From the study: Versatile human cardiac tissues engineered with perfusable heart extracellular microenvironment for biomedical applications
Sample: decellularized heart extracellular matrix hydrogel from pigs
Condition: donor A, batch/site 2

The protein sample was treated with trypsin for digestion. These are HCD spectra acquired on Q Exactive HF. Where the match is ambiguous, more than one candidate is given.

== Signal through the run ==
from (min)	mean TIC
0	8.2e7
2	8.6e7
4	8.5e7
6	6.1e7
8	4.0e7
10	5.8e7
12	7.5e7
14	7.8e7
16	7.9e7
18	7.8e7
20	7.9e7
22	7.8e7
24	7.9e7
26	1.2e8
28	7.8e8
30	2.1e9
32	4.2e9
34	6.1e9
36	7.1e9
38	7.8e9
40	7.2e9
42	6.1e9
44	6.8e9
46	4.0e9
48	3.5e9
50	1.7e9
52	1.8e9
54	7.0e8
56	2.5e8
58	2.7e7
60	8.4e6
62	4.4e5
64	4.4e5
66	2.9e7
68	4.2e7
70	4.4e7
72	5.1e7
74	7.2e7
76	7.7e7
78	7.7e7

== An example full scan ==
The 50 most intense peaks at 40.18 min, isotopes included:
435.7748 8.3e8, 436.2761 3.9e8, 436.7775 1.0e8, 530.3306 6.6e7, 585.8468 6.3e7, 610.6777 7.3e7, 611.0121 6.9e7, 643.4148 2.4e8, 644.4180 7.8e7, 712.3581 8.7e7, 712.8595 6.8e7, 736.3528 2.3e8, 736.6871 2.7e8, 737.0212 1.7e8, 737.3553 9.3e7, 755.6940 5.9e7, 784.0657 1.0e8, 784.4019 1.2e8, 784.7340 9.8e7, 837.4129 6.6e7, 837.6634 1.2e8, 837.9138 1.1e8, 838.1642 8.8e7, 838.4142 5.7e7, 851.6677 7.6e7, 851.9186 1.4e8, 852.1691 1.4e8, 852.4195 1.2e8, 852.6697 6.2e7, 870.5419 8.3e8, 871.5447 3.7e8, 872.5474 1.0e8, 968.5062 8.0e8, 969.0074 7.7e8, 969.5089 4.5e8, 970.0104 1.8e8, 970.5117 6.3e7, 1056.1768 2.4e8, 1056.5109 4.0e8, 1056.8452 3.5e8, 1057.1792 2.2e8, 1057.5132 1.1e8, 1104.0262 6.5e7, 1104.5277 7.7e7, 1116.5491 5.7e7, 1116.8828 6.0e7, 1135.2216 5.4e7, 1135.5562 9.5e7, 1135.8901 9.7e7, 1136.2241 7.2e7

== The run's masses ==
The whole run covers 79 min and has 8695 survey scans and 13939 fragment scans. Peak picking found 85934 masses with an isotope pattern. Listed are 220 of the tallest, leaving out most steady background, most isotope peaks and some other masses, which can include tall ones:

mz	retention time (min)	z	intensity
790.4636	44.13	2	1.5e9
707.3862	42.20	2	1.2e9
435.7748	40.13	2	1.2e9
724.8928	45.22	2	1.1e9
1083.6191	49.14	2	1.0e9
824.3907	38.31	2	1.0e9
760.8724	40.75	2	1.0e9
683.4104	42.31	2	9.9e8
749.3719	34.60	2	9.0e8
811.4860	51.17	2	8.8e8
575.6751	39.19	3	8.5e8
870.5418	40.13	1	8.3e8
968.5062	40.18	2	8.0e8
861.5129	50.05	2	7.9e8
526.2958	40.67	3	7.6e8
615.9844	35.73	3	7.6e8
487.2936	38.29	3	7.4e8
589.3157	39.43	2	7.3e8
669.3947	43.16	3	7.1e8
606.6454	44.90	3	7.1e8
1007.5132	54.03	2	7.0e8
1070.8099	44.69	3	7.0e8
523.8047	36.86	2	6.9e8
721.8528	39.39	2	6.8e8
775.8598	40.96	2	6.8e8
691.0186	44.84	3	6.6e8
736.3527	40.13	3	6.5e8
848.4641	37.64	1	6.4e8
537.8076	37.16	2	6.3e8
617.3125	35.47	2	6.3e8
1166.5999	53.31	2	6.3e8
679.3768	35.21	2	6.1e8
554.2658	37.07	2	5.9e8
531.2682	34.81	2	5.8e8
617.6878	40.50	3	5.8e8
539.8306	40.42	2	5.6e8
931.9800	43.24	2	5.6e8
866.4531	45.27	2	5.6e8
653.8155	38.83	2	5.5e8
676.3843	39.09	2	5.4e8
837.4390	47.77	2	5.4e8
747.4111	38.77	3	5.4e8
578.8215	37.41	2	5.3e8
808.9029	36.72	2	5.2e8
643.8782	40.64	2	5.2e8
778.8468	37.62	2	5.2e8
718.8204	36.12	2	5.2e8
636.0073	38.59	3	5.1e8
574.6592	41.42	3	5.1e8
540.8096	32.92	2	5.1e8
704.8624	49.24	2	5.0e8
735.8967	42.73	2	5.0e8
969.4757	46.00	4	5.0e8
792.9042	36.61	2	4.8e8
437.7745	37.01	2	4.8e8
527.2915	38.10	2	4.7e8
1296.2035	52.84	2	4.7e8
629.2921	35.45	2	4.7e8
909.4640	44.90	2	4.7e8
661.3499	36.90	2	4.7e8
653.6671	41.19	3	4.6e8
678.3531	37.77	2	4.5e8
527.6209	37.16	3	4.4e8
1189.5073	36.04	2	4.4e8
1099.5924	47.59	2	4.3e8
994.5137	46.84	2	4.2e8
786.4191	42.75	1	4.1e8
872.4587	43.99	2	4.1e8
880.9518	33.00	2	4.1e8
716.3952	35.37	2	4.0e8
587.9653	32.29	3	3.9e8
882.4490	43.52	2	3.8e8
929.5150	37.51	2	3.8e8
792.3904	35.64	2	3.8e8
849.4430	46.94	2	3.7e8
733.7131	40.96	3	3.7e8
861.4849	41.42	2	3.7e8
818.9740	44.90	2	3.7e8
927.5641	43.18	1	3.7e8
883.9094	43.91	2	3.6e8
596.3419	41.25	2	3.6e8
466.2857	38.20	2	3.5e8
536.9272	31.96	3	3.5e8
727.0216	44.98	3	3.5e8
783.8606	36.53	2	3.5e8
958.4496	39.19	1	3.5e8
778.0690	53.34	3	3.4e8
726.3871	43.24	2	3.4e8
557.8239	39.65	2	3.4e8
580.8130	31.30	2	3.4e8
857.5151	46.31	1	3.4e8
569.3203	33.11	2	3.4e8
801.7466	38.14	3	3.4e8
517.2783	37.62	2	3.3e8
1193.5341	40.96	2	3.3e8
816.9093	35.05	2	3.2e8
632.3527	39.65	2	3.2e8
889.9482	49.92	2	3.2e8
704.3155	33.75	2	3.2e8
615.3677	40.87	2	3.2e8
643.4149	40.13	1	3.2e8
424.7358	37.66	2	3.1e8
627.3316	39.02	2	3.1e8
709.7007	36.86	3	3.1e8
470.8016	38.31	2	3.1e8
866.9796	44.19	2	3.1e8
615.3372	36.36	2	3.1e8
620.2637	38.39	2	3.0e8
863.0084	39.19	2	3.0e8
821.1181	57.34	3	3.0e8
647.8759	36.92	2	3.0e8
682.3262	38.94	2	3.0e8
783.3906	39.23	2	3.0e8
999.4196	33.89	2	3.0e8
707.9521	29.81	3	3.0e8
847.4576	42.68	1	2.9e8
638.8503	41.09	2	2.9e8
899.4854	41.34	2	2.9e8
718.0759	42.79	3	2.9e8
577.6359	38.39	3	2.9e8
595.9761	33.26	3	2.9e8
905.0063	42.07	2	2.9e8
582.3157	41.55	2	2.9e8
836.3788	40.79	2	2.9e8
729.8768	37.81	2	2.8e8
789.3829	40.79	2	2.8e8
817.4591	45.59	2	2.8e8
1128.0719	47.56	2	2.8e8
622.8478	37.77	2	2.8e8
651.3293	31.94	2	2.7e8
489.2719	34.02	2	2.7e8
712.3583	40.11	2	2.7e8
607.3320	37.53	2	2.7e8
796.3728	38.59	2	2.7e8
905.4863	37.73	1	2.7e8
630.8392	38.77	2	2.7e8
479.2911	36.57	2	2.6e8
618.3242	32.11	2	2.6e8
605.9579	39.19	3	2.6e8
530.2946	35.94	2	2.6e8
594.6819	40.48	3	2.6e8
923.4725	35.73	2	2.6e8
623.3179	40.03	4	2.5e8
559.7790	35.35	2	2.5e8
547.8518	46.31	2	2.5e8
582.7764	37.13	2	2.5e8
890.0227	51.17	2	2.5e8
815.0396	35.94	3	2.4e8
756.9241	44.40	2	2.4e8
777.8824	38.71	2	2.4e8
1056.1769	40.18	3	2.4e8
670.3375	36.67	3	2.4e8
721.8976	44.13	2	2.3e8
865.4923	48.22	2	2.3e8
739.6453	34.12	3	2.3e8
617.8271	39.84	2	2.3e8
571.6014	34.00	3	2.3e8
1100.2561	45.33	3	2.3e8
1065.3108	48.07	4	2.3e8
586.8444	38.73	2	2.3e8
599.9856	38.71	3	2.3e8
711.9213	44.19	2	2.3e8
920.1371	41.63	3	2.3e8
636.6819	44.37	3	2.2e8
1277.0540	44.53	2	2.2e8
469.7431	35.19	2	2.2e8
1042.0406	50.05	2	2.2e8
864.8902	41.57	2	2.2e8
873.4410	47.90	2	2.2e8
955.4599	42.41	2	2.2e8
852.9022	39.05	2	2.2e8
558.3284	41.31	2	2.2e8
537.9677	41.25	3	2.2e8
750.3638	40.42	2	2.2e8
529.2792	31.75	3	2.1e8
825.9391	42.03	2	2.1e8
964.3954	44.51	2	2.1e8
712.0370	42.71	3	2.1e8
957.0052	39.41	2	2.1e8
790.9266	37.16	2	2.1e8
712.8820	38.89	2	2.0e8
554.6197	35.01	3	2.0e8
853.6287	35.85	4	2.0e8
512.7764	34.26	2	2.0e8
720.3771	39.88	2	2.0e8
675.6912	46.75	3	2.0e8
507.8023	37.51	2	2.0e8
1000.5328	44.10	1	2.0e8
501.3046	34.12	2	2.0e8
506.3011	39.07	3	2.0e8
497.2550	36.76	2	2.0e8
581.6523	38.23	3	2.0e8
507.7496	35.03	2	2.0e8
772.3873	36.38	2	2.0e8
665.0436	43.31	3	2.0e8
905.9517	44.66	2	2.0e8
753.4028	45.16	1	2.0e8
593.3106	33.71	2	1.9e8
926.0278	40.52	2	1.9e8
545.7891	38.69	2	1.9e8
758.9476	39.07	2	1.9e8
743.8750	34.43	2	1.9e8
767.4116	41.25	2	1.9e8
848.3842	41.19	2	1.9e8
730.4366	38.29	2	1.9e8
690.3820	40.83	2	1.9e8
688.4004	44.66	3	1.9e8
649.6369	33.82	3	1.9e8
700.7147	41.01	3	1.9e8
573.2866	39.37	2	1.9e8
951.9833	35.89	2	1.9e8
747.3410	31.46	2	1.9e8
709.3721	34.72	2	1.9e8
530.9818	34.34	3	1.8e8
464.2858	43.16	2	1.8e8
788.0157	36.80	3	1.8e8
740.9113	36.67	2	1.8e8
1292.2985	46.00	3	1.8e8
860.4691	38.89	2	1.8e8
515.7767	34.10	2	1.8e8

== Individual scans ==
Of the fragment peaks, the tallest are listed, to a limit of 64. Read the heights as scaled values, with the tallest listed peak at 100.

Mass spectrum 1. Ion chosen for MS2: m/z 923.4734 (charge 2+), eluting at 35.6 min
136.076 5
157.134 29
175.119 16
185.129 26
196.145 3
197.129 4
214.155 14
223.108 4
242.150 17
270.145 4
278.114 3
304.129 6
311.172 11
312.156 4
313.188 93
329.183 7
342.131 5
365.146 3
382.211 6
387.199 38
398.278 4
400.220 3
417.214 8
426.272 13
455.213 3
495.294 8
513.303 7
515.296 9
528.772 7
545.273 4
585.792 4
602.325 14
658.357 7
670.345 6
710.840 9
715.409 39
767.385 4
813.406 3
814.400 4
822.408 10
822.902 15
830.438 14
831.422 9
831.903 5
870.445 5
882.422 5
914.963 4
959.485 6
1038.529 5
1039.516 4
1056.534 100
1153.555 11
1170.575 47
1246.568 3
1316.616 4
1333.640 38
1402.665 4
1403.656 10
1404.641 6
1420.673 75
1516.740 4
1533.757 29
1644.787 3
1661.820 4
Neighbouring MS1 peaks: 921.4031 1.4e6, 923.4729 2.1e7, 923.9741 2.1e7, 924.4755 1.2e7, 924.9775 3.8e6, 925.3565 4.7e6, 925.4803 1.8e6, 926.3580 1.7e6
Labelled peaks: 175.119 is y1 +R; 387.199 is y3 +PD; 515.296 is y4 +K; 602.325 is y5 +S; 715.409 is y6 +L; 830.438 is y7 +D; 959.485 is y8 +E; 1056.534 is y9 +P; 528.772 is y9++; 1170.575 is y10 +N; 585.792 is y10++; 1333.640 is y11 +Y; 1420.673 is y12 +S; 710.840 is y12++; 1533.757 is y13 +I; 767.385 is y13++; 1661.820 is y14 +Q; 185.129 is b2 +AI; 313.188 is b3 +Q; 426.272 is b4 +I; 513.303 is b5 +S; 813.406 is y7-NH3; 1038.529 is y9-H2O; 1039.516 is y9-NH3; 1153.555 is y10-NH3; 1316.616 is y11-NH3; 1402.665 is y12-H2O; 1403.656 is y12-NH3; 1516.740 is y13-NH3; 1644.787 is y14-NH3; 822.408 is y14-H2O++; 822.902 is y14-NH3++; 495.294 is b5-H2O; 658.357 is b6-H2O; 870.445 is b8-NH3; 157.134 is a2; 398.278 is a4; 914.963 is precursor-NH3++; 214.155 is int. IQ-CO; 242.150 is int. IQ; 278.114 is int. YN; 311.172 is int. QIS-H2O; 329.183 is int. QIS; 342.131 is int. PED; 365.146 is int. SYN; 455.213 is int. PEDL; 670.345 is int. PEDLSK; 136.076 is Imm-Y
Best hit: AIQISYNPEDLSKPDR (very high)
Source protein: Fibrinogen gamma chain (FGG, A0A8D1JIK3)

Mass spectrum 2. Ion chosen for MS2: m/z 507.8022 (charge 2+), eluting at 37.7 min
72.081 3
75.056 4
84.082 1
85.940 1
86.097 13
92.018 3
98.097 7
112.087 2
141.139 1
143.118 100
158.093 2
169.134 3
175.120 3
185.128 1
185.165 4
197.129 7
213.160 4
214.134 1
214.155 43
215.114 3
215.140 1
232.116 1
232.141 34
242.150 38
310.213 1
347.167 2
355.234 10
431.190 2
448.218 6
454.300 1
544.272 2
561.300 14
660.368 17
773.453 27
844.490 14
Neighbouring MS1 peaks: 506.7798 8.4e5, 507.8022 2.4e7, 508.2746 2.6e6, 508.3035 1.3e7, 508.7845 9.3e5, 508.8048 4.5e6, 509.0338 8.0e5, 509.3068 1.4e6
Labelled peaks: 175.120 is y1 +R; 232.141 is y2 +G; 347.167 is y3 +D; 448.218 is y4 +T; 561.300 is y5 +I; 660.368 is y6 +V; 773.453 is y7 +L; 844.490 is y8 +A; 242.150 is b2 +[Carbamidomethyl]-IA; 355.234 is b3 +L; 454.300 is b4 +V; 158.093 is y1-NH3; 215.114 is y2-NH3; 431.190 is y4-NH3; 544.272 is y5-NH3; 143.118 is a1; 214.155 is a2; 185.128 is int. AL; 185.165 is int. LV-CO; 197.129 is int. IT-H2O; 213.160 is int. LV; 215.140 is int. IT; 72.081 is Imm-V; 86.097 is Imm-L/I; 112.087 is Imm-R-NH3
Best hit: [Carbamidomethyl]-IALVITDGR (high)
Source protein: Collagen alpha-1(VI) chain (A0A480QX91)

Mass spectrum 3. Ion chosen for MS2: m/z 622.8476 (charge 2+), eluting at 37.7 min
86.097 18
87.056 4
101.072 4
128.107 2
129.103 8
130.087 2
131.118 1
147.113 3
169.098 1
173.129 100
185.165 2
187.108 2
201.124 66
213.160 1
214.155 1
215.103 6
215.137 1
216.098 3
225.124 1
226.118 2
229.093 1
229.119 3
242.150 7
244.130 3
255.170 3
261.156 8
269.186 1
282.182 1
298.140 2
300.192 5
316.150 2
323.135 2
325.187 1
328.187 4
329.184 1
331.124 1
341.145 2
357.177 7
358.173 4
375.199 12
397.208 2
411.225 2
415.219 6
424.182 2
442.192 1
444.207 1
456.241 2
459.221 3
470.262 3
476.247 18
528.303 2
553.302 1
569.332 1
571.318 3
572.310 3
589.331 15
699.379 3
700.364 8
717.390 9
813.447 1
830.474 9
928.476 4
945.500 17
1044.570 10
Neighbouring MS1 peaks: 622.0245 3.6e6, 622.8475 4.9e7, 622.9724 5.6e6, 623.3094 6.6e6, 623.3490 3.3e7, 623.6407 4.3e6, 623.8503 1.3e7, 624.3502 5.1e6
Labelled peaks: 147.113 is y1 +K; 261.156 is y2 +N; 375.199 is y3 +N; 476.247 is y4 +T; 589.331 is y5 +L; 717.390 is y6 +Q; 830.474 is y7 +L; 945.500 is y8 +D; 1044.570 is y9 +V; 201.124 is b2 +SL; 300.192 is b3 +V; 415.219 is b4 +D; 528.303 is b5 +L; 129.103 is y1-H2O; 130.087 is y1-NH3; 244.130 is y2-NH3; 358.173 is y3-NH3; 459.221 is y4-NH3; 571.318 is y5-H2O; 572.310 is y5-NH3; 699.379 is y6-H2O; 700.364 is y6-NH3; 813.447 is y7-NH3; 928.476 is y8-NH3; 282.182 is b3-H2O; 397.208 is b4-H2O; 173.129 is a2; 185.165 is int. LV-CO; 187.108 is int. VD-CO; 213.160 is int. LV; 214.155 is int. LQ-CO; 215.103 is int. VD; 216.098 is int. TN; 229.093 is int. NN; 229.119 is int. DL; 242.150 is int. LQ; 328.187 is int. LVD; 329.184 is int. LTN; 357.177 is int. DLQ; 470.262 is int. DLQL; 86.097 is Imm-L/I; 87.056 is Imm-N; 101.072 is Imm-Q
Best hit: SLVDLQLTNNK (very high)
Source protein: Lumican (LUM, A0A8D1H059)

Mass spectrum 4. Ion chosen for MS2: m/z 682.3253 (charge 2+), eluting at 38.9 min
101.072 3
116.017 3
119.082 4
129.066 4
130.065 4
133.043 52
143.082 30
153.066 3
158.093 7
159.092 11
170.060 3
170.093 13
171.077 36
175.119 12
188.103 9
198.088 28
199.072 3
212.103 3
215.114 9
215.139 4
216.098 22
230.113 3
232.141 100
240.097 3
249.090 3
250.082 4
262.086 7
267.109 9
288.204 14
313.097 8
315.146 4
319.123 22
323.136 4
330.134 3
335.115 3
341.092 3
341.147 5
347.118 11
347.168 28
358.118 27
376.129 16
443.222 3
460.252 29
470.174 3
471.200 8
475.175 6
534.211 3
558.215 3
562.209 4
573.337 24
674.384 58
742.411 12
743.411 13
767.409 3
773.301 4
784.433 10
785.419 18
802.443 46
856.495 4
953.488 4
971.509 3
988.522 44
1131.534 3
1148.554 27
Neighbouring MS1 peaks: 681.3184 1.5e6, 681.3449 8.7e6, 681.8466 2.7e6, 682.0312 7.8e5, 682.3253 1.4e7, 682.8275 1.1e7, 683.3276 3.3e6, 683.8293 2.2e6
Labelled peaks: 175.119 is y1 +R; 232.141 is y2 +G; 347.168 is y3 +D; 460.252 is y4 +I; 573.337 is y5 +I; 674.384 is y6 +T; 802.443 is y7 +Q; 988.522 is y8 +W; 1148.554 is y9 +C[Carbamidomethyl]; 216.098 is b2 +[Carbamidomethyl]-GT; 376.129 is b3 +C[Carbamidomethyl]; 562.209 is b4 +W; 158.093 is y1-NH3; 215.114 is y2-NH3; 443.222 is y4-NH3; 784.433 is y7-H2O; 785.419 is y7-NH3; 1131.534 is y9-NH3; 198.088 is b2-H2O; 358.118 is b3-H2O; 773.301 is b6-H2O; 188.103 is a2; 534.211 is a4; 212.103 is int. QT-H2O; 215.139 is int. TI; 230.113 is int. QT; 262.086 is int. TC[Carbamidomethyl]; 315.146 is int. WQ; 319.123 is int. C[Carbamidomethyl]W-CO; 347.118 is int. C[Carbamidomethyl]W; 475.175 is int. C[Carbamidomethyl]WQ; 101.072 is Imm-Q; 133.043 is Imm-C(cam); 159.092 is Imm-W
Best hit: [Carbamidomethyl]-GTC[Carbamidomethyl]WQTIIDGR (moderate)
Source protein: Fibrillin-1 (FBN1, Q9TV36), if the peptide is right

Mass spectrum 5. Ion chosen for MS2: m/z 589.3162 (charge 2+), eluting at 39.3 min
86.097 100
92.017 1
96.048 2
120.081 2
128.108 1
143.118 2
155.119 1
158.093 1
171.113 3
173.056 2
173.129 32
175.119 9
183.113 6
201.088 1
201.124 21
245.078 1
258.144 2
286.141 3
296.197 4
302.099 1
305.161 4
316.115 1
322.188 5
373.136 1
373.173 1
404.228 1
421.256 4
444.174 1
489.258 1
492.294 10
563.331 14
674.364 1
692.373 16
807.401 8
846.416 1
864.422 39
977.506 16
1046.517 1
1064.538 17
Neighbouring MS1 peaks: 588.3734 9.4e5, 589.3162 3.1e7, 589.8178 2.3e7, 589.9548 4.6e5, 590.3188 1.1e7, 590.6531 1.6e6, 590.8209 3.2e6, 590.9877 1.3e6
Labelled peaks: 175.119 is y1 +R; 322.188 is y2 +F; 421.256 is y3 +V; 492.294 is y4 +A; 563.331 is y5 +A; 692.373 is y6 +E; 807.401 is y7 +D; 864.422 is y8 +G; 977.506 is y9 +L; 489.258 is y9++; 1064.538 is y10 +S; 201.124 is b2 +IS; 158.093 is y1-NH3; 305.161 is y2-NH3; 404.228 is y3-NH3; 674.364 is y6-H2O; 846.416 is y8-H2O; 183.113 is b2-H2O; 296.197 is b3-H2O; 173.129 is a2; 143.118 is int. LG-CO; 171.113 is int. LG; 173.056 is int. GD; 201.088 is int. EA; 245.078 is int. DE; 258.144 is int. SLG; 286.141 is int. LGD; 302.099 is int. GDE; 316.115 is int. DEA; 373.136 is int. GDEA; 373.173 is int. SLGD; 86.097 is Imm-L/I; 120.081 is Imm-F
Best hit: ISLGDEAAVFR (very high)
Source protein: Collagen alpha-2(VI) chain (A0A480W6C8)

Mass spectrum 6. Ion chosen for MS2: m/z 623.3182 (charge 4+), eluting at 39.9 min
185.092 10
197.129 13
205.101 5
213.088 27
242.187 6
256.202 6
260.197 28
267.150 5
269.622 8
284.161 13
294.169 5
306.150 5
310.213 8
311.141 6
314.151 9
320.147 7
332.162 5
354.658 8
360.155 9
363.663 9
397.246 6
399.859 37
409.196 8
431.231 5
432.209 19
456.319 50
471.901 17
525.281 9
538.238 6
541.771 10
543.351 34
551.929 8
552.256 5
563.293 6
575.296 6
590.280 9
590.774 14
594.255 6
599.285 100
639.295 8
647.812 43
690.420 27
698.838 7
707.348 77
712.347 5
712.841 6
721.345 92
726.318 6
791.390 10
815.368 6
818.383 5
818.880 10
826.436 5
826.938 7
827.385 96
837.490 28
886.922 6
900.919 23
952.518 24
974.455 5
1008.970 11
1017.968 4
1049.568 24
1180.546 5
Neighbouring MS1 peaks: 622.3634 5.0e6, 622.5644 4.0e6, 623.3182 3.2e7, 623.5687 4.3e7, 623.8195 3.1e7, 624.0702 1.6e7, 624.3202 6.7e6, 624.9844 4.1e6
Labelled peaks: 260.197 is y2 +LK; 456.319 is y4 +PV; 543.351 is y5 +S; 690.420 is y6 +F; 837.490 is y7 +F; 952.518 is y8 +D; 1049.568 is y9 +P; 826.436 is y14++; 294.169 is b2 +HR; 409.196 is b3 +D; 205.101 is b3++; 538.238 is b4 +E; 269.622 is b4++; 320.147 is b5++ +T; 726.318 is b6 +S; 363.663 is b6++; 541.771 is b9++ +LSR; 599.285 is b10++ +D; 399.859 is b10+++; 647.812 is b11++ +P; 432.209 is b11+++; 721.345 is b12++ +F; 827.385 is b14++ +PD; 551.929 is b14+++; 900.919 is b15++ +F; 974.455 is b16++ +F; 1017.968 is b17++ +S; 242.187 is y2-H2O; 311.141 is b5-H2O++; 354.658 is b6-H2O++; 1180.546 is b10-NH3; 590.280 is b10-H2O++; 590.774 is b10-NH3++; 712.347 is b12-H2O++; 818.383 is b14-H2O++; 818.880 is b14-NH3++; 1008.970 is b17-H2O++; 185.092 is int. SP; 197.129 is int. PV; 213.088 is int. DP; 284.161 is int. SPV; 310.213 is int. PVL; 314.151 is int. FSP-H2O; 332.162 is int. FSP; 360.155 is int. DPF; 397.246 is int. SPVL; 431.231 is int. FSPV; 594.255 is int. PDFFS; 826.938 is y14++ M+1
Best hit: HRDETSLSRDPFPDFFSPVLK (very high)
Source protein: Fibrinogen alpha chain (A0A8D1JIP8)

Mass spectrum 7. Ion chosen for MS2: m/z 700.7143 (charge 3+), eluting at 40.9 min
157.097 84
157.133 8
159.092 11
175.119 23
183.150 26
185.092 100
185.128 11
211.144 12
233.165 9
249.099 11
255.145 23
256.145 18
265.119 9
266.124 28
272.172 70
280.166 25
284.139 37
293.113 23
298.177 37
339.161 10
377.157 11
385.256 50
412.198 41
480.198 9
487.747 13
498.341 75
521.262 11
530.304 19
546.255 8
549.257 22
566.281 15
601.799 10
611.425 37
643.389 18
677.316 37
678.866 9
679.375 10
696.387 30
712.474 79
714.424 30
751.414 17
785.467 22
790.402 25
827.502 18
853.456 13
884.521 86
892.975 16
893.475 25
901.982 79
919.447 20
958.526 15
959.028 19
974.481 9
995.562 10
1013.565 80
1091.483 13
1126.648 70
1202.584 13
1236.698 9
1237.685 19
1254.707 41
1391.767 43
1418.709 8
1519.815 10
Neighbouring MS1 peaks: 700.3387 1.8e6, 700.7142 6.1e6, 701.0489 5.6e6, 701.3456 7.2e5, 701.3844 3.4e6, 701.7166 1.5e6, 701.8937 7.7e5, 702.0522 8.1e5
Labelled peaks: 175.119 is y1 +R; 272.172 is y2 +P; 385.256 is y3 +I; 498.341 is y4 +I; 611.425 is y5 +L; 712.474 is y6 +T; 827.502 is y7 +D; 884.521 is y8 +G; 1013.565 is y9 +E; 1126.648 is y10 +L; 1254.707 is y11 +Q; 1391.767 is y12 +H; 696.387 is y12++; 1519.815 is y13 +Q; 853.456 is y14++ +W; 901.982 is y15++ +P; 958.526 is y16++ +L; 185.092 is b2 +SP; 298.177 is b3 +L; 974.481 is b8; 487.747 is b8++; 255.145 is y2-NH3; 995.562 is y9-H2O; 1236.698 is y11-H2O; 1237.685 is y11-NH3; 751.414 is y13-H2O++; 892.975 is y15-H2O++; 893.475 is y15-NH3++; 280.166 is b3-H2O; 157.097 is a2; 183.150 is int. PL-CO; 211.144 is int. PL; 256.145 is int. PW-CO; 266.124 is int. QH; 284.139 is int. PW; 412.198 is int. PWQ; 549.257 is int. PWQH; 677.316 is int. PWQHQ; 790.402 is int. PWQHQL; 159.092 is Imm-W; 959.028 is y16++ M+1
Best hit: SPLPWQHQLEGDTLIIPR (very high)
Source protein: Basement membrane-specific heparan sulfate proteoglycan core protein (A0A481BCW8)

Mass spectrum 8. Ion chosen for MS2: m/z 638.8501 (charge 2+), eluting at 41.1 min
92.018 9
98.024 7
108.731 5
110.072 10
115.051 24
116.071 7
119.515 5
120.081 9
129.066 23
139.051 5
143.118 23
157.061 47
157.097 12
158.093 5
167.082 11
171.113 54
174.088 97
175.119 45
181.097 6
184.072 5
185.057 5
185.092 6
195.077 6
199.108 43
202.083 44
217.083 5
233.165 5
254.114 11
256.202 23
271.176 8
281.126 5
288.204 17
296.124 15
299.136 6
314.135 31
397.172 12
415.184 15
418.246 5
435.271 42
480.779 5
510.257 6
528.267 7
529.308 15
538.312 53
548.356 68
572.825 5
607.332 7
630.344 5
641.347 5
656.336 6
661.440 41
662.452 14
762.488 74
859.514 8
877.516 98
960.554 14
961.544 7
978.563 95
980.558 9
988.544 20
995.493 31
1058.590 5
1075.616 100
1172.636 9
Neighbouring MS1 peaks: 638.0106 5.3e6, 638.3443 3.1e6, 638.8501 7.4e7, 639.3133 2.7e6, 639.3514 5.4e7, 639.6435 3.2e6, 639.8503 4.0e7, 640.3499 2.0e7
Labelled peaks: 175.119 is y1 +R; 288.204 is y2 +I; 435.271 is y3 +F; 548.356 is y4 +L; 661.440 is y5 +I; 762.488 is y6 +T; 877.516 is y7 +D; 978.563 is y8 +T; 1075.616 is y9 +P; 538.312 is y9++; 202.083 is b2 +NS; 299.136 is b3 +P; 158.093 is y1-NH3; 271.176 is y2-NH3; 418.246 is y3-NH3; 960.554 is y8-H2O; 961.544 is y8-NH3; 480.779 is y8-H2O++; 1058.590 is y9-NH3; 529.308 is y9-H2O++; 572.825 is y10-H2O++; 184.072 is b2-H2O; 185.057 is b2-NH3; 281.126 is b3-H2O; 174.088 is a2; 157.097 is int. SP-CO; 167.082 is int. SP-H2O; 171.113 is int. PT-CO; 181.097 is int. PT-H2O; 185.092 is int. SP; 199.108 is int. PT; 217.083 is int. TD; 296.124 is int. PTD-H2O; 314.135 is int. PTD; 415.184 is int. PTDT; 528.267 is int. PTDTI; 641.347 is int. PTDTIL; 120.081 is Imm-F
Best hit: NSPTDTILFIR (very high)
Source protein: Myosin-binding protein C, cardiac-type (A0A8D0VYE9)

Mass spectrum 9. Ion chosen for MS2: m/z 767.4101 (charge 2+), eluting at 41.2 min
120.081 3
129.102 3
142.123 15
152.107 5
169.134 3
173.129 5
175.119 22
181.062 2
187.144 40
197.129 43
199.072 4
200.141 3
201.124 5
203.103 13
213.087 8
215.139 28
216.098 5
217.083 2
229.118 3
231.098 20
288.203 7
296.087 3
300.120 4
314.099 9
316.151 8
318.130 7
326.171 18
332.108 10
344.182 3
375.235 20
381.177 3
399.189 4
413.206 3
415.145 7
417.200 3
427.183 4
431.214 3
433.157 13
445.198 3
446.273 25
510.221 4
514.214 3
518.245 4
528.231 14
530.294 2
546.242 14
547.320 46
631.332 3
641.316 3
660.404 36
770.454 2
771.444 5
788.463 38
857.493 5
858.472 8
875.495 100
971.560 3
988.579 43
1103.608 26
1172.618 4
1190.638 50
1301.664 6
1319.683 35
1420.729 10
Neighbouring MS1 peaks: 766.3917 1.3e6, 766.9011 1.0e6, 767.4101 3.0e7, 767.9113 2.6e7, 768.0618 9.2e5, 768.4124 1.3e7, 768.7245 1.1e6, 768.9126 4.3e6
Labelled peaks: 175.119 is y1 +R; 288.203 is y2 +I; 375.235 is y3 +S; 446.273 is y4 +A; 547.320 is y5 +T; 660.404 is y6 +L; 788.463 is y7 +Q; 875.495 is y8 +S; 988.579 is y9 +L; 1103.608 is y10 +D; 1190.638 is y11 +S; 1319.683 is y12 +E; 1420.729 is y13 +T; 215.139 is b2 +IT; 344.182 is b3 +E; 431.214 is b4 +S; 546.242 is b5 +D; 530.294 is y5-NH3; 770.454 is y7-H2O; 771.444 is y7-NH3; 858.472 is y8-NH3; 971.560 is y9-NH3; 1172.618 is y11-H2O; 1301.664 is y12-H2O; 197.129 is b2-H2O; 326.171 is b3-H2O; 413.206 is b4-H2O; 528.231 is b5-H2O; 641.316 is b6-H2O; 187.144 is a2; 518.245 is a5; 173.129 is int. LS-CO; 199.072 is int. ES-H2O; 201.124 is int. LS; 203.103 is int. TE-CO; 213.087 is int. TE-H2O; 216.098 is int. SQ; 217.083 is int. ES; 229.118 is int. DL; 231.098 is int. TE; 300.120 is int. TES-H2O; 314.099 is int. ESD-H2O; 316.151 is int. SDL; 318.130 is int. TES; 332.108 is int. ESD; 433.157 is int. TESD
Best hit: ITESDLSQLTASIR (very high)
Source protein: Filamin-C isoform b (A0A480U5F8)

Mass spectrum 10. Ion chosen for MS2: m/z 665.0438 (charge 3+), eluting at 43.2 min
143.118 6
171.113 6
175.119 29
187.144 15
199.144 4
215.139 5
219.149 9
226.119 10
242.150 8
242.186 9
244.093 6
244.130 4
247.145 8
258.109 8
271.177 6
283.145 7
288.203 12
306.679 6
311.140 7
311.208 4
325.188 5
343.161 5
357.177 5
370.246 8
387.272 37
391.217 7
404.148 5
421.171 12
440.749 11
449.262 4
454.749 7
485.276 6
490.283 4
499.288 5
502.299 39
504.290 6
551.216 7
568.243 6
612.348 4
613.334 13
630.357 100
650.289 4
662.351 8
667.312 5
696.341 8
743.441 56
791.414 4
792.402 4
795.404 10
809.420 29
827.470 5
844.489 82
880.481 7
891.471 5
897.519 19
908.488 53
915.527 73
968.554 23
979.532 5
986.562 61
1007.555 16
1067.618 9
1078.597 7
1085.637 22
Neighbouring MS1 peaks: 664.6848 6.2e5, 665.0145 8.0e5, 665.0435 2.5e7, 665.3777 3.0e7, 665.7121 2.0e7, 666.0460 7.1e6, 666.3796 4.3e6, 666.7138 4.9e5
Labelled peaks: 175.119 is y1 +R; 288.203 is y2 +I; 387.272 is y3 +V; 502.299 is y4 +D; 630.357 is y5 +Q; 743.441 is y6 +L; 844.489 is y7 +T; 915.527 is y8 +A; 986.562 is y9 +A; 1085.637 is y10 +V; 242.186 is b2 +LK; 370.246 is b3 +Q; 499.288 is b4 +E; 662.351 is b5 +Y; 809.420 is b6 +F; 908.488 is b7 +V; 454.749 is b7++; 1007.555 is b8 +V; 1078.597 is b9 +A; 271.177 is y2-NH3; 485.276 is y4-NH3; 612.348 is y5-H2O; 613.334 is y5-NH3; 306.679 is y5-H2O++; 827.470 is y7-NH3; 897.519 is y8-H2O; 449.262 is y8-H2O++; 968.554 is y9-H2O; 1067.618 is y10-H2O; 791.414 is b6-H2O; 143.118 is int. VA-CO; 171.113 is int. VA; 187.144 is int. TL-CO; 199.144 is int. VV; 215.139 is int. TL; 219.149 is int. FV-CO; 226.119 is int. AAT-H2O; 242.150 is int. LQ; 244.093 is int. QD; 244.130 is int. AAT; 247.145 is int. FV; 258.109 is int. QE; 283.145 is int. YF-CO; 311.140 is int. YF; 343.161 is int. QDV; 357.177 is int. LQD; 421.171 is int. QEY; 568.243 is int. QEYF
Best hit: LKQEYFVVAATLQDVIR (very high)
Source protein: Alpha-1,4 glucan phosphorylase (A0A4X1V5I1)

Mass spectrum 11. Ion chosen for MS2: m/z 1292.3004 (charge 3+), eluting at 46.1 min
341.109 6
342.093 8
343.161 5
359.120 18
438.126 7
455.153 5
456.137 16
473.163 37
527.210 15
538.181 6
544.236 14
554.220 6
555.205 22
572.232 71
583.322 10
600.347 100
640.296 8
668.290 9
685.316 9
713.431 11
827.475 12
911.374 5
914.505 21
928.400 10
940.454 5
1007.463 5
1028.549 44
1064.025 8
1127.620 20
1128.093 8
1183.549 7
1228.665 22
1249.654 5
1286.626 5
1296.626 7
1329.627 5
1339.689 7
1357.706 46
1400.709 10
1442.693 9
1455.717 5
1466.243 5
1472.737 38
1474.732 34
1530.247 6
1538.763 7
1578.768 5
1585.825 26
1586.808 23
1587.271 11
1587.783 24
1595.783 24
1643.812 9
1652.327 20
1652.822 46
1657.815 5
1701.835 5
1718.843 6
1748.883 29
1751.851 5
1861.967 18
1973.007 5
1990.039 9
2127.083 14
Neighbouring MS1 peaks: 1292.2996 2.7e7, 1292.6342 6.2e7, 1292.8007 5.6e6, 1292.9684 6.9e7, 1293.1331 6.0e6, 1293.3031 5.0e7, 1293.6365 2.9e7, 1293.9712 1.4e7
Labelled peaks: 600.347 is y5; 713.431 is y6 +I; 827.475 is y7 +N; 914.505 is y8 +S; 1028.549 is y9 +N; 1127.620 is y10 +V; 1228.665 is y11 +T; 1357.706 is y12 +E; 1472.737 is y13 +D; 1585.825 is y14 +I; 1748.883 is y15 +Y; 1861.967 is y16 +L; 1990.039 is y17 +Q; 2127.083 is y18 +H; 1128.093 is y19++ +K; 1400.709 is y24++; 1538.763 is y26++ +EF; 1595.783 is y27++ +N; 1652.327 is y28++ +I; 359.120 is b3 +DNE; 473.163 is b4 +N; 572.232 is b5 +V; 685.316 is b6 +I; 928.400 is b8 +NE; 1007.463 is b17++; 583.322 is y5-NH3; 1339.689 is y12-H2O; 1455.717 is y13-NH3; 1973.007 is y17-NH3; 1530.247 is y26-NH3++; 1587.271 is y27-NH3++; 1643.812 is y28-NH3++; 341.109 is b3-H2O; 342.093 is b3-NH3; 455.153 is b4-H2O; 456.137 is b4-NH3; 554.220 is b5-H2O; 555.205 is b5-NH3; 668.290 is b6-NH3; 911.374 is b8-NH3; 544.236 is a5; 1286.626 is precursor-NH3+++; 343.161 is int. ENV; 1587.783 is y27-NH3++ M+1; 1652.822 is y28++ M+1
Best hit: DNENVINEFSSELEKHQLYIDETVNSNIPTNLR (very high)
Source protein: Fibrinogen beta chain (A0A480TMT6)

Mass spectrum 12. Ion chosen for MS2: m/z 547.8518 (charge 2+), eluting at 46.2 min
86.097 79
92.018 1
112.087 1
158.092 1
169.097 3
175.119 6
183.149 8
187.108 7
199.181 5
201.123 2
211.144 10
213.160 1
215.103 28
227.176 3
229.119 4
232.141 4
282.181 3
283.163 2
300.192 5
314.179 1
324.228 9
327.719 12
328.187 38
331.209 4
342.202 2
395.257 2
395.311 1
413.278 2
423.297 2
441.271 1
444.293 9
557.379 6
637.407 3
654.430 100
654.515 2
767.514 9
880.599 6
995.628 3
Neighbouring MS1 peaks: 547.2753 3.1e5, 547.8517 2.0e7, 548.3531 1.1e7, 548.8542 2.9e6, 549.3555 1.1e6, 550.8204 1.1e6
Labelled peaks: 175.119 is y1 +R; 232.141 is y2 +G; 331.209 is y3 +V; 444.293 is y4 +L; 557.379 is y5 +L; 654.430 is y6 +P; 327.719 is y6++; 767.514 is y7 +L; 880.599 is y8 +L; 995.628 is y9 +D; 215.103 is b2 +VD; 328.187 is b3 +L; 441.271 is b4 +L; 158.092 is y1-NH3; 314.179 is y3-NH3; 637.407 is y6-NH3; 187.108 is a2; 300.192 is a3; 413.278 is a4; 183.149 is int. LP-CO; 199.181 is int. LL-CO; 201.123 is int. DL-CO; 211.144 is int. LP; 213.160 is int. LV; 227.176 is int. LL; 229.119 is int. DL; 324.228 is int. LLP; 342.202 is int. DLL; 423.297 is int. PLLV; 86.097 is Imm-L/I; 112.087 is Imm-R-NH3
Best hit: VDLLPLLVGR (very high)
Source protein: Protein-glutamine gamma-glutamyltransferase 2 (TGM2, A0A0B8RZZ6)

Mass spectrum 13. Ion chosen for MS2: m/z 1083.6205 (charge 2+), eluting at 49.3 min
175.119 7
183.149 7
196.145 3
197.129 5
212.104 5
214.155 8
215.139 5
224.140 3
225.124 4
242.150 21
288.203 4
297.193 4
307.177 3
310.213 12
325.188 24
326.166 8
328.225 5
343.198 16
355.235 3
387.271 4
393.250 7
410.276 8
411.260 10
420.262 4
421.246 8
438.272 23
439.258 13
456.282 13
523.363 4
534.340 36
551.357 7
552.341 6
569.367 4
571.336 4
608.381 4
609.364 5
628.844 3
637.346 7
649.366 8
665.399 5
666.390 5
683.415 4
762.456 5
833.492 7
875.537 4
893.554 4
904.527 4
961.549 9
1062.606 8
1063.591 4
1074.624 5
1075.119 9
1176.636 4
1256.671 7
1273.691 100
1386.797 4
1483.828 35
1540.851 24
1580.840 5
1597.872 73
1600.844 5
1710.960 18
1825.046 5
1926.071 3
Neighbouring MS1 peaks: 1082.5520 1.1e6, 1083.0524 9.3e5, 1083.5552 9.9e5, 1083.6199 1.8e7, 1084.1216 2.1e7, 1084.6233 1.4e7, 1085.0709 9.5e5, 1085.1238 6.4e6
Labelled peaks: 175.119 is y1 +R; 288.203 is y2 +L; 387.271 is y3 +V; 534.340 is y4 +F; 649.366 is y5 +D; 762.456 is y6 +L; 833.492 is y7 +A; 904.527 is y8 +A; 961.549 is y9 +G; 1176.636 is y11 +NT; 1273.691 is y12 +P; 637.346 is y12++; 1483.828 is y14 +PI; 1540.851 is y15 +G; 1597.872 is y16 +G; 1710.960 is y17 +L; 242.150 is b2 +QL; 343.198 is b3 +T; 456.282 is b4 +L; 569.367 is b5 +L; 683.415 is b7 +GG; 893.554 is b9 +PI; 1256.671 is y12-NH3; 1580.840 is y16-NH3; 224.140 is b2-H2O; 225.124 is b2-NH3; 325.188 is b3-H2O; 438.272 is b4-H2O; 439.258 is b4-NH3; 551.357 is b5-H2O; 552.341 is b5-NH3; 608.381 is b6-H2O; 609.364 is b6-NH3; 665.399 is b7-H2O; 666.390 is b7-NH3; 875.537 is b9-H2O; 214.155 is a2; 1074.624 is precursor-H2O++; 197.129 is int. LT-H2O; 212.104 is int. PN; 215.139 is int. LT; 310.213 is int. LTL-H2O; 328.225 is int. LTL; 1075.119 is precursor-H2O++ M+1
Best hit: QLTLLGGPIPNTGAALDFVLR (very high)
Source protein: Collagen alpha-3(VI) chain (COL6A3, A0A8D0XST9)

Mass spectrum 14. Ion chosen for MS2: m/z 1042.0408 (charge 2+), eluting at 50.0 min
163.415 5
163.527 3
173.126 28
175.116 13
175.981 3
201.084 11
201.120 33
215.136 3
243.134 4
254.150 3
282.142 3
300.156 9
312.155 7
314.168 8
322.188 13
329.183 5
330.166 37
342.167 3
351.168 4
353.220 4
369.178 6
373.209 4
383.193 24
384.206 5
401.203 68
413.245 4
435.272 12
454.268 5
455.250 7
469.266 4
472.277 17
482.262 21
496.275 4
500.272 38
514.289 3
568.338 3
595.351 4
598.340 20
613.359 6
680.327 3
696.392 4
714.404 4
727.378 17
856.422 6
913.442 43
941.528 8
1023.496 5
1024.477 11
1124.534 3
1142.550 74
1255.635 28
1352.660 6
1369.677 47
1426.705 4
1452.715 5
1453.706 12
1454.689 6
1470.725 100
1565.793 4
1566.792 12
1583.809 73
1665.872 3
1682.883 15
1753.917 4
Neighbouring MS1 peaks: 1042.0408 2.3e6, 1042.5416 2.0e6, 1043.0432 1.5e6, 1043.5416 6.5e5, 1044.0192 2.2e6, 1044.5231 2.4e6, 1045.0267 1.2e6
Labelled peaks: 322.188 is y2 +FR; 435.272 is y3 +L; 598.340 is y4 +Y; 727.378 is y5 +E; 856.422 is y6 +E; 913.442 is y7 +G; 1142.550 is y9 +TQ; 1255.635 is y10 +L; 1369.677 is y11 +N; 1470.725 is y12 +T; 1583.809 is y13 +I; 1682.883 is y14 +V; 1753.917 is y15 +A; 330.166 is b3 +SLE; 401.203 is b4 +A; 500.272 is b5 +V; 613.359 is b6 +I; 714.404 is b7 +T; 941.528 is b9 +NL; 1023.496 is y8-H2O; 1024.477 is y8-NH3; 1124.534 is y9-H2O; 1352.660 is y11-NH3; 1452.715 is y12-H2O; 1453.706 is y12-NH3; 1565.793 is y13-H2O; 1566.792 is y13-NH3; 312.155 is b3-H2O; 383.193 is b4-H2O; 482.262 is b5-H2O; 595.351 is b6-H2O; 696.392 is b7-H2O; 373.209 is a4; 472.277 is a5; 243.134 is int. LE; 300.156 is int. EAV; 329.183 is int. ITN
Best hit: SLEAVITNLTQGEEYLFR (very high)
Source protein: Titin (A0A8D0P1X1)

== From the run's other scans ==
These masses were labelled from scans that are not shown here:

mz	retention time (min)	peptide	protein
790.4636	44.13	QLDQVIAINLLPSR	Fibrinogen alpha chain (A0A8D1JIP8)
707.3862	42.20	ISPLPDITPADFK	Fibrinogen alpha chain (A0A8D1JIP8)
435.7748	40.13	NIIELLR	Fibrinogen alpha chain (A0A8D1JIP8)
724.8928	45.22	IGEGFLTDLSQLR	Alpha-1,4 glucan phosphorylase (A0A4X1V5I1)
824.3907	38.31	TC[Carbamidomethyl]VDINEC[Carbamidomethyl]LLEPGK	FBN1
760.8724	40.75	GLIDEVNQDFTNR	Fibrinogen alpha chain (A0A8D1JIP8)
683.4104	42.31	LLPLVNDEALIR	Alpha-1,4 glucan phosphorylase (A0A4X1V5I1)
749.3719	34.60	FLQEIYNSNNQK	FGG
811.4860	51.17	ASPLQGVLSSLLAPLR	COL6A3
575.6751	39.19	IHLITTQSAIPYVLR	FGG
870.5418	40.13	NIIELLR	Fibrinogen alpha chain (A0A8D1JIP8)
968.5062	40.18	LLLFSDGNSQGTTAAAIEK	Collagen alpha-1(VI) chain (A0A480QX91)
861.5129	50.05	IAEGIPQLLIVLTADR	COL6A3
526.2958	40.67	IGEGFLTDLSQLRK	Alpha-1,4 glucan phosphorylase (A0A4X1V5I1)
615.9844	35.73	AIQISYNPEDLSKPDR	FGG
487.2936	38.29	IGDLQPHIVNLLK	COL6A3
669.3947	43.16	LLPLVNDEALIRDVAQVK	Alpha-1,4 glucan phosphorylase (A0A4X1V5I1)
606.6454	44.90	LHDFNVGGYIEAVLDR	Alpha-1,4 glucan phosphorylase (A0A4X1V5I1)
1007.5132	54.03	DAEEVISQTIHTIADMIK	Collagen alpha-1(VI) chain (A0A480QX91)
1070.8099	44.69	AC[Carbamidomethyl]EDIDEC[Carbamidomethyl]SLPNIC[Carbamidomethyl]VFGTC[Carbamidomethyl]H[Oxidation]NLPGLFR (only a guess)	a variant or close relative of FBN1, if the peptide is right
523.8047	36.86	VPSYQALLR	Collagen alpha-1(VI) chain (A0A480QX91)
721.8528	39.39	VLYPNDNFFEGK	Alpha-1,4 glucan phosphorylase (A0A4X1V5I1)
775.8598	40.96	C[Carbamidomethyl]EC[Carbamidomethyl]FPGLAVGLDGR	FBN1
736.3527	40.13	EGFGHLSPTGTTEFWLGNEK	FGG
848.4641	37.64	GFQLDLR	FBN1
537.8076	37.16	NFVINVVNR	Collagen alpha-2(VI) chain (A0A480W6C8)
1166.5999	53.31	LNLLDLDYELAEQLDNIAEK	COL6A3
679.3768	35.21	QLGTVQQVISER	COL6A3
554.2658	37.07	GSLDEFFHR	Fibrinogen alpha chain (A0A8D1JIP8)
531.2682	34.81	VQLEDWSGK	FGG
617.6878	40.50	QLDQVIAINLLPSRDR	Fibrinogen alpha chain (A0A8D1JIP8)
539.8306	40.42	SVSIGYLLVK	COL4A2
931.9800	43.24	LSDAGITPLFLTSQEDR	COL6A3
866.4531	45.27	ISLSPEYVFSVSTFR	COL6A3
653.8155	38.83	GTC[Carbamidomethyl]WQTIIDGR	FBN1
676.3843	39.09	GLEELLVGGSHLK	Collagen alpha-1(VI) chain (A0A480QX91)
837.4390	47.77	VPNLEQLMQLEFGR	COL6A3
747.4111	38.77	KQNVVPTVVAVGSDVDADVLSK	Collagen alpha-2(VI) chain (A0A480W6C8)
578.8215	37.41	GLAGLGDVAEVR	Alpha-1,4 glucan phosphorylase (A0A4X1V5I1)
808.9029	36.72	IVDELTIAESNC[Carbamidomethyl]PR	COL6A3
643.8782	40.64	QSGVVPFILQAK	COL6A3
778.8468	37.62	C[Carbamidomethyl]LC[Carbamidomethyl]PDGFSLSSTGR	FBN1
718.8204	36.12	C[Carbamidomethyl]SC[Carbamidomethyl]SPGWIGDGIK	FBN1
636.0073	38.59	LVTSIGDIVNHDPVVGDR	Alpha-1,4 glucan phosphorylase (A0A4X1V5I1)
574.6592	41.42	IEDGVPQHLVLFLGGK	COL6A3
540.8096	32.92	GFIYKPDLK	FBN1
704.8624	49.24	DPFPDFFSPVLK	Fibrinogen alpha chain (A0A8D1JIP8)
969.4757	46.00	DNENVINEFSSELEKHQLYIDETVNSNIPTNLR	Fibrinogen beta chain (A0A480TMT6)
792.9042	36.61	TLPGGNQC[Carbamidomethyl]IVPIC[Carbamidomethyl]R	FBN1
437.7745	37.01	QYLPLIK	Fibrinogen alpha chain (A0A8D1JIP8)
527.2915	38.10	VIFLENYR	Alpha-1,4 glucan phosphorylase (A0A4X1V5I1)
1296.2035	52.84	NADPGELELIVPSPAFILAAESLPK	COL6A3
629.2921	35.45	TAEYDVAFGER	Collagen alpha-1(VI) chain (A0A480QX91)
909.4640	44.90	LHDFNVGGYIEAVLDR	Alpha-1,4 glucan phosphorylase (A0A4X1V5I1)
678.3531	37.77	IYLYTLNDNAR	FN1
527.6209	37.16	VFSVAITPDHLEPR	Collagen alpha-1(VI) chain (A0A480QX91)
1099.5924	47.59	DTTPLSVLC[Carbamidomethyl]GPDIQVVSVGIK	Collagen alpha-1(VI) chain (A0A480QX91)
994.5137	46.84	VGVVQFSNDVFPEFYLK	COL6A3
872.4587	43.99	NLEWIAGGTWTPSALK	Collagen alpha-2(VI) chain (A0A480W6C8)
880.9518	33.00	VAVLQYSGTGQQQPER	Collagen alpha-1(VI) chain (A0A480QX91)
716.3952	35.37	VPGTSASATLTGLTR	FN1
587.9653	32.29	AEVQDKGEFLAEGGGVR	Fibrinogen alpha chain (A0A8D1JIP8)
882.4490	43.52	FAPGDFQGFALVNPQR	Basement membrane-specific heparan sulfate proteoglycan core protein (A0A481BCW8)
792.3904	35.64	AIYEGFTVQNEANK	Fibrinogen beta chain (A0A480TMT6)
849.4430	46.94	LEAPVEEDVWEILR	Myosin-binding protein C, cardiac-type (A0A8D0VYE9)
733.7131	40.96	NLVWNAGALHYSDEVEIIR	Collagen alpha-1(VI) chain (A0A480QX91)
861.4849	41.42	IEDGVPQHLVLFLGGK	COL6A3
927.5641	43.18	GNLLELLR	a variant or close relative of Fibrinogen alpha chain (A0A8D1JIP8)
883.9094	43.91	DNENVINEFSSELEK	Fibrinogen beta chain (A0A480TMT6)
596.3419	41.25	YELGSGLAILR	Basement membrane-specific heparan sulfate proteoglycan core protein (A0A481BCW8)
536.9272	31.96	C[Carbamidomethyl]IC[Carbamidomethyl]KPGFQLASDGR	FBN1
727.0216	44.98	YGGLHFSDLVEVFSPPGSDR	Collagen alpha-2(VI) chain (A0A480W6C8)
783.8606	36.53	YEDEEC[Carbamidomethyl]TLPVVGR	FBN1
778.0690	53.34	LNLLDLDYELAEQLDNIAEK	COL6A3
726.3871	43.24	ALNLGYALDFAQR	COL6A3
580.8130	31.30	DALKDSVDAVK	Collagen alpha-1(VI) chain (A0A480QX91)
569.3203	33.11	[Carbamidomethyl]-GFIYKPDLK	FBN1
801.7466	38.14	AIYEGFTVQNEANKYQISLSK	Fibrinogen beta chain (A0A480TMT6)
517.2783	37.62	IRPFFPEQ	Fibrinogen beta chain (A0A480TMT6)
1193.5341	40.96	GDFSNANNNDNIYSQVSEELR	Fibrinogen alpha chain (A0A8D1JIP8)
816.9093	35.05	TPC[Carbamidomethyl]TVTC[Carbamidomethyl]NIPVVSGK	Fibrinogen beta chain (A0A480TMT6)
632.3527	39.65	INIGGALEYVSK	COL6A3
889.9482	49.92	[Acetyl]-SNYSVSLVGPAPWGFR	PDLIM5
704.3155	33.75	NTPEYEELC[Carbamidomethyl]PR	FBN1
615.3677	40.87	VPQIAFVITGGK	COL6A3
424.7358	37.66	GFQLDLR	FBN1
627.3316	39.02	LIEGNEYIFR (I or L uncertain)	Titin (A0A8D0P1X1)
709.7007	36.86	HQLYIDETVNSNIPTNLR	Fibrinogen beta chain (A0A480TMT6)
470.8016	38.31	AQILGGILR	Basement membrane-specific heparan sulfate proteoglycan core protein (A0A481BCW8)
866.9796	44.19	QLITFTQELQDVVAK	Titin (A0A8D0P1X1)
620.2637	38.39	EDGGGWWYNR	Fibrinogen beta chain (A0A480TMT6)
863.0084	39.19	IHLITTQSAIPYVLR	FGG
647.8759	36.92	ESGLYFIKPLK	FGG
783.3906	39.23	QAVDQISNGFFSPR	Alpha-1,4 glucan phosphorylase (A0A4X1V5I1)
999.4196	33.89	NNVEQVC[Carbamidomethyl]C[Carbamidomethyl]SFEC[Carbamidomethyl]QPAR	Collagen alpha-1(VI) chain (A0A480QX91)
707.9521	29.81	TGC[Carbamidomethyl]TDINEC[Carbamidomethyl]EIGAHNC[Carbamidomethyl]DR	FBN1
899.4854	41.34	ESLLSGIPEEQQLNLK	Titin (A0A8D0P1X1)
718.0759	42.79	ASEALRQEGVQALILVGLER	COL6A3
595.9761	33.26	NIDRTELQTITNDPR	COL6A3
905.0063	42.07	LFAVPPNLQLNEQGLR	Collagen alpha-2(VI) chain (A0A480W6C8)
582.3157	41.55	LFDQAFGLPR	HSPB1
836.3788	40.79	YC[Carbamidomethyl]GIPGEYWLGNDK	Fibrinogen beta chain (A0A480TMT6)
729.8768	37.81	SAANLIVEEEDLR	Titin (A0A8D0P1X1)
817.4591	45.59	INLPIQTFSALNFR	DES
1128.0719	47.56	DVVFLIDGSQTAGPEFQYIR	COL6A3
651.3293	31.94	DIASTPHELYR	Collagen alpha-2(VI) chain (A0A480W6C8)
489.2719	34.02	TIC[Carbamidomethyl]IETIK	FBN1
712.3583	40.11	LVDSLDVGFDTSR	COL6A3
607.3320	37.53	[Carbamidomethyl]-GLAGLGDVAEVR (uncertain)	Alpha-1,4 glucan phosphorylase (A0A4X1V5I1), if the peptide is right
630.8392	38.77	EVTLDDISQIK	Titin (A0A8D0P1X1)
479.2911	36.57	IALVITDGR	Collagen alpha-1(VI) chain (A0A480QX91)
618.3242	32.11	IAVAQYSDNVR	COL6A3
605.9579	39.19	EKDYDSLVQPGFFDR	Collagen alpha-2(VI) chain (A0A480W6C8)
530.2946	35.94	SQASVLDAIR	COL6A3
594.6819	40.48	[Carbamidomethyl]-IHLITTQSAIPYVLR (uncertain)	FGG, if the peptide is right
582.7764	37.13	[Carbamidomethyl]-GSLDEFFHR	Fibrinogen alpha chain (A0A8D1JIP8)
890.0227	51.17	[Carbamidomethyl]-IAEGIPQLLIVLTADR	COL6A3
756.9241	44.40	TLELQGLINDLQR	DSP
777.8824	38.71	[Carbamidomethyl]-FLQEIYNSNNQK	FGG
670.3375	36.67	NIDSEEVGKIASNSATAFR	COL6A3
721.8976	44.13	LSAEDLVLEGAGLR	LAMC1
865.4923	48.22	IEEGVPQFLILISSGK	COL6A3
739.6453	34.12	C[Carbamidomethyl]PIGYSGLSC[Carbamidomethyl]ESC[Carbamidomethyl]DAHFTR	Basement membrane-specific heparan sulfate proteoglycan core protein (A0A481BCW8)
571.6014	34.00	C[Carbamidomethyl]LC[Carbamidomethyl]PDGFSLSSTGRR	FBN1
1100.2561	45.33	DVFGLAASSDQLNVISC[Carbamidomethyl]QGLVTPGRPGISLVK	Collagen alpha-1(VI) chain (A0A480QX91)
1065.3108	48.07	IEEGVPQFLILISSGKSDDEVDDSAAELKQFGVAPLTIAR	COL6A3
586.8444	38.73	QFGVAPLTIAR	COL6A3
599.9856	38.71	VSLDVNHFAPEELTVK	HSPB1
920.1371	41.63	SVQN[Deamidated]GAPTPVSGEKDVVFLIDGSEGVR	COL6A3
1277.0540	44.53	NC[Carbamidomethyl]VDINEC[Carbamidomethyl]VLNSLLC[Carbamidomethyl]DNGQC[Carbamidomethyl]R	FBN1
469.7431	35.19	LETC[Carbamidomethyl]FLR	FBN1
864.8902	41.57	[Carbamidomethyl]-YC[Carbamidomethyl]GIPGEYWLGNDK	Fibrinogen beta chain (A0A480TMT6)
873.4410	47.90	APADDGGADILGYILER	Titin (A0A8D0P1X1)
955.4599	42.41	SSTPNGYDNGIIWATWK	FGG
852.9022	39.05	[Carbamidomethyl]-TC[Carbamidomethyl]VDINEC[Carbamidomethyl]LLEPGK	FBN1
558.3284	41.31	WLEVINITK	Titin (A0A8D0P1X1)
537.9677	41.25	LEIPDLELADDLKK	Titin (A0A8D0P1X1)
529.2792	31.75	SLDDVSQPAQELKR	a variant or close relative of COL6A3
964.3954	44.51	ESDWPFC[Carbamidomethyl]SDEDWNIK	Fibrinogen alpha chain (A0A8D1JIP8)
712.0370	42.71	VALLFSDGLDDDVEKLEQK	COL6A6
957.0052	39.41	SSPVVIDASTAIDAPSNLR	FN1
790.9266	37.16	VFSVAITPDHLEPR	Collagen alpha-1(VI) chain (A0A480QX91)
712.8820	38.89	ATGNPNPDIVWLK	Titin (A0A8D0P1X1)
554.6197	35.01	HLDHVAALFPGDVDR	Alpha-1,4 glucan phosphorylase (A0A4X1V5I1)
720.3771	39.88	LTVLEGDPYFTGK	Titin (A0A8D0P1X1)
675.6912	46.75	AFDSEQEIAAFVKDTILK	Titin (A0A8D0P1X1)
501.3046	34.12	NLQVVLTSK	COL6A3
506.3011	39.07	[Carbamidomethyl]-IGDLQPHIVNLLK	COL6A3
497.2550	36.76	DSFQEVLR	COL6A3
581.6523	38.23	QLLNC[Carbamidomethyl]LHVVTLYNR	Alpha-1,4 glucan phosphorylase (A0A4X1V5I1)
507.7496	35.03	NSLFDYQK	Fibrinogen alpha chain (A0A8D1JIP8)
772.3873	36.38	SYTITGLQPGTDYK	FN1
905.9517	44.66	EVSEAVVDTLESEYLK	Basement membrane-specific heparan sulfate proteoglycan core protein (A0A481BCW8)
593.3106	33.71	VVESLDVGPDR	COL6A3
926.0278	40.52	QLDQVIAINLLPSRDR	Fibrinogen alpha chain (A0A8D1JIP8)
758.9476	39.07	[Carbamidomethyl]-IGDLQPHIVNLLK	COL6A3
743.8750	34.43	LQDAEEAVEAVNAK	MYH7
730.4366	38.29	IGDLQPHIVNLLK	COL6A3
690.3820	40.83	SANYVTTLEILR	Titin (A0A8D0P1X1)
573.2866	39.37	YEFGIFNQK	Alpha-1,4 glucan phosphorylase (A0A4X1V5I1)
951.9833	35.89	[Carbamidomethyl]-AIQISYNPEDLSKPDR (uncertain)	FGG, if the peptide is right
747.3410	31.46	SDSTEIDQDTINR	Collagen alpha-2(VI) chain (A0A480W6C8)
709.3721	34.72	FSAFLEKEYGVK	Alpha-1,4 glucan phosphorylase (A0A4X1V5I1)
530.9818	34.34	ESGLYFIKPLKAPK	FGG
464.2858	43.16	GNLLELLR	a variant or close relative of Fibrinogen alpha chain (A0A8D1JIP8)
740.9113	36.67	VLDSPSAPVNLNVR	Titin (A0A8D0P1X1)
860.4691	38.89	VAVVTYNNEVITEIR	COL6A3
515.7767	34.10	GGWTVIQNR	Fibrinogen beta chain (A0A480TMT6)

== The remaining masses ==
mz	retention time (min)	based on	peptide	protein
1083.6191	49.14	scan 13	QLTLLGGPIPNTGAALDFVLR	COL6A3
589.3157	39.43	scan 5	ISLGDEAAVFR	Collagen alpha-2(VI) chain (A0A480W6C8)
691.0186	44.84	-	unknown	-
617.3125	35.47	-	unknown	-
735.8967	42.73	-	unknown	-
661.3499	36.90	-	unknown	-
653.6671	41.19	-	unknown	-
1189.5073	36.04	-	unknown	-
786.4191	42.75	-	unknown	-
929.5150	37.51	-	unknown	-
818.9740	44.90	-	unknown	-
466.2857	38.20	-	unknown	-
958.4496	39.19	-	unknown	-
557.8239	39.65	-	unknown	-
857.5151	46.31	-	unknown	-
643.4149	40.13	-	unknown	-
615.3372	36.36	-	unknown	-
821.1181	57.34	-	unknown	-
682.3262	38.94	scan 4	[Carbamidomethyl]-GTC[Carbamidomethyl]WQTIIDGR (uncertain)	FBN1, if the peptide is right
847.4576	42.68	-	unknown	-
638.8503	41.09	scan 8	NSPTDTILFIR	Myosin-binding protein C, cardiac-type (A0A8D0VYE9)
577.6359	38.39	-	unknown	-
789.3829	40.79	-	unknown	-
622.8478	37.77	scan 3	SLVDLQLTNNK	LUM
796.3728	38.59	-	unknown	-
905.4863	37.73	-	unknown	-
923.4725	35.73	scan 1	AIQISYNPEDLSKPDR	FGG
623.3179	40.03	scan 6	HRDETSLSRDPFPDFFSPVLK	Fibrinogen alpha chain (A0A8D1JIP8)
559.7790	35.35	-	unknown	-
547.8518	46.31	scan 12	VDLLPLLVGR	TGM2
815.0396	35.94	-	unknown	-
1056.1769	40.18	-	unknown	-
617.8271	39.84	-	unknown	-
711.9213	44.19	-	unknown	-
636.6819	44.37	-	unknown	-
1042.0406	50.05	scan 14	SLEAVITNLTQGEEYLFR	Titin (A0A8D0P1X1)
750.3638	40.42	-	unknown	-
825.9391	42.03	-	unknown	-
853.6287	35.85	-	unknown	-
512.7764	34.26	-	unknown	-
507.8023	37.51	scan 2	[Carbamidomethyl]-IALVITDGR	Collagen alpha-1(VI) chain (A0A480QX91)
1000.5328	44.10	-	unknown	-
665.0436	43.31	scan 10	LKQEYFVVAATLQDVIR	Alpha-1,4 glucan phosphorylase (A0A4X1V5I1)
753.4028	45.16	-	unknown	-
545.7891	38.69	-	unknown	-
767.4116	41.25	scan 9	ITESDLSQLTASIR	Filamin-C isoform b (A0A480U5F8)
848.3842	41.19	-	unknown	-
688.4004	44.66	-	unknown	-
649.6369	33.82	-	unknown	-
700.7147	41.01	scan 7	SPLPWQHQLEGDTLIIPR	Basement membrane-specific heparan sulfate proteoglycan core protein (A0A481BCW8)
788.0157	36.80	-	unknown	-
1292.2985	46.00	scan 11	DNENVINEFSSELEKHQLYIDETVNSNIPTNLR	Fibrinogen beta chain (A0A480TMT6)

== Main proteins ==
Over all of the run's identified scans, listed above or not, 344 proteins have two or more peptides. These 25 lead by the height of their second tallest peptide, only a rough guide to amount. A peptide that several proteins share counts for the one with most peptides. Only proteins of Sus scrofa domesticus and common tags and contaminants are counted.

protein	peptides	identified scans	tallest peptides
Fibrinogen alpha chain (A0A8D1JIP8)	43	175	1.5e9 1.2e9 1.2e9
Alpha-1,4 glucan phosphorylase (A0A4X1V5I1)	74	278	1.1e9 9.9e8 7.6e8
Collagen alpha-3(VI) chain (COL6A3, A0A8D0XST9)	164	677	1.0e9 8.8e8 7.9e8
Fibrinogen gamma chain (FGG, A0A8D1JIK3)	24	108	9.0e8 8.5e8 7.6e8
Collagen alpha-2(VI) chain (A0A480W6C8)	29	111	8.3e8 7.3e8 6.3e8
Collagen alpha-1(VI) chain (A0A480QX91)	39	299	8.0e8 7.0e8 6.9e8
Fibrillin-1 (FBN1, Q9TV36)	95	289	1.0e9 7.0e8 6.8e8
Fibronectin (FN1, A0A8D1VDG8)	60	150	4.5e8 4.0e8 2.1e8
Fibrinogen beta chain (A0A480TMT6)	42	129	5.0e8 3.8e8 3.6e8
Basement membrane-specific heparan sulfate proteoglycan core protein (A0A481BCW8)	135	354	3.8e8 3.6e8 3.1e8
Titin (A0A8D0P1X1)	939	1542	3.1e8 3.1e8 2.9e8
Myosin-binding protein C, cardiac-type (A0A8D0VYE9)	52	90	3.7e8 2.9e8 1.8e8
Heat shock protein beta-1 (HSPB1, Q5S1U1)	9	23	2.9e8 2.3e8 1.1e8
Myosin-7 (MYH7, P79293)	74	134	2.7e8 1.9e8 1.7e8
Actin, alpha skeletal muscle (ACTA1, P68137)	13	22	1.8e8 1.8e8 1.1e8
Desmin (DES, P02540)	25	63	2.8e8 1.7e8 1.5e8
Protein-glutamine gamma-glutamyltransferase 2 (TGM2, A0A0B8RZZ6)	32	60	2.5e8 1.7e8 1.4e8
LIM domain binding 3 (A0A4X1VGV3)	21	55	1.6e8 1.5e8 1.5e8
Lumican (LUM, A0A8D1H059)	10	24	2.8e8 1.5e8 6.7e7
Collagen type IV alpha 2 chain (COL4A2, A0A8D1VPA3)	23	48	5.6e8 1.4e8 1.1e8
Laminin subunit gamma-1 (LAMC1, A0A8D0REQ7)	52	84	2.3e8 1.3e8 9.4e7
Collagen type IV alpha 1 chain (COL4A1, A0A8D1P524)	14	40	2.2e8 1.3e8 6.0e7
Periostin (POSTN, A0A8D1DPX1)	21	37	1.7e8 1.3e8 6.1e7
Tubulin alpha-1B chain (TUBA1B, Q2XVP4)	17	34	1.5e8 1.1e8 8.6e7
Collagen type VI alpha 6 chain (COL6A6, A0A8D1BDC1)	47	87	2.1e8 9.9e7 6.9e7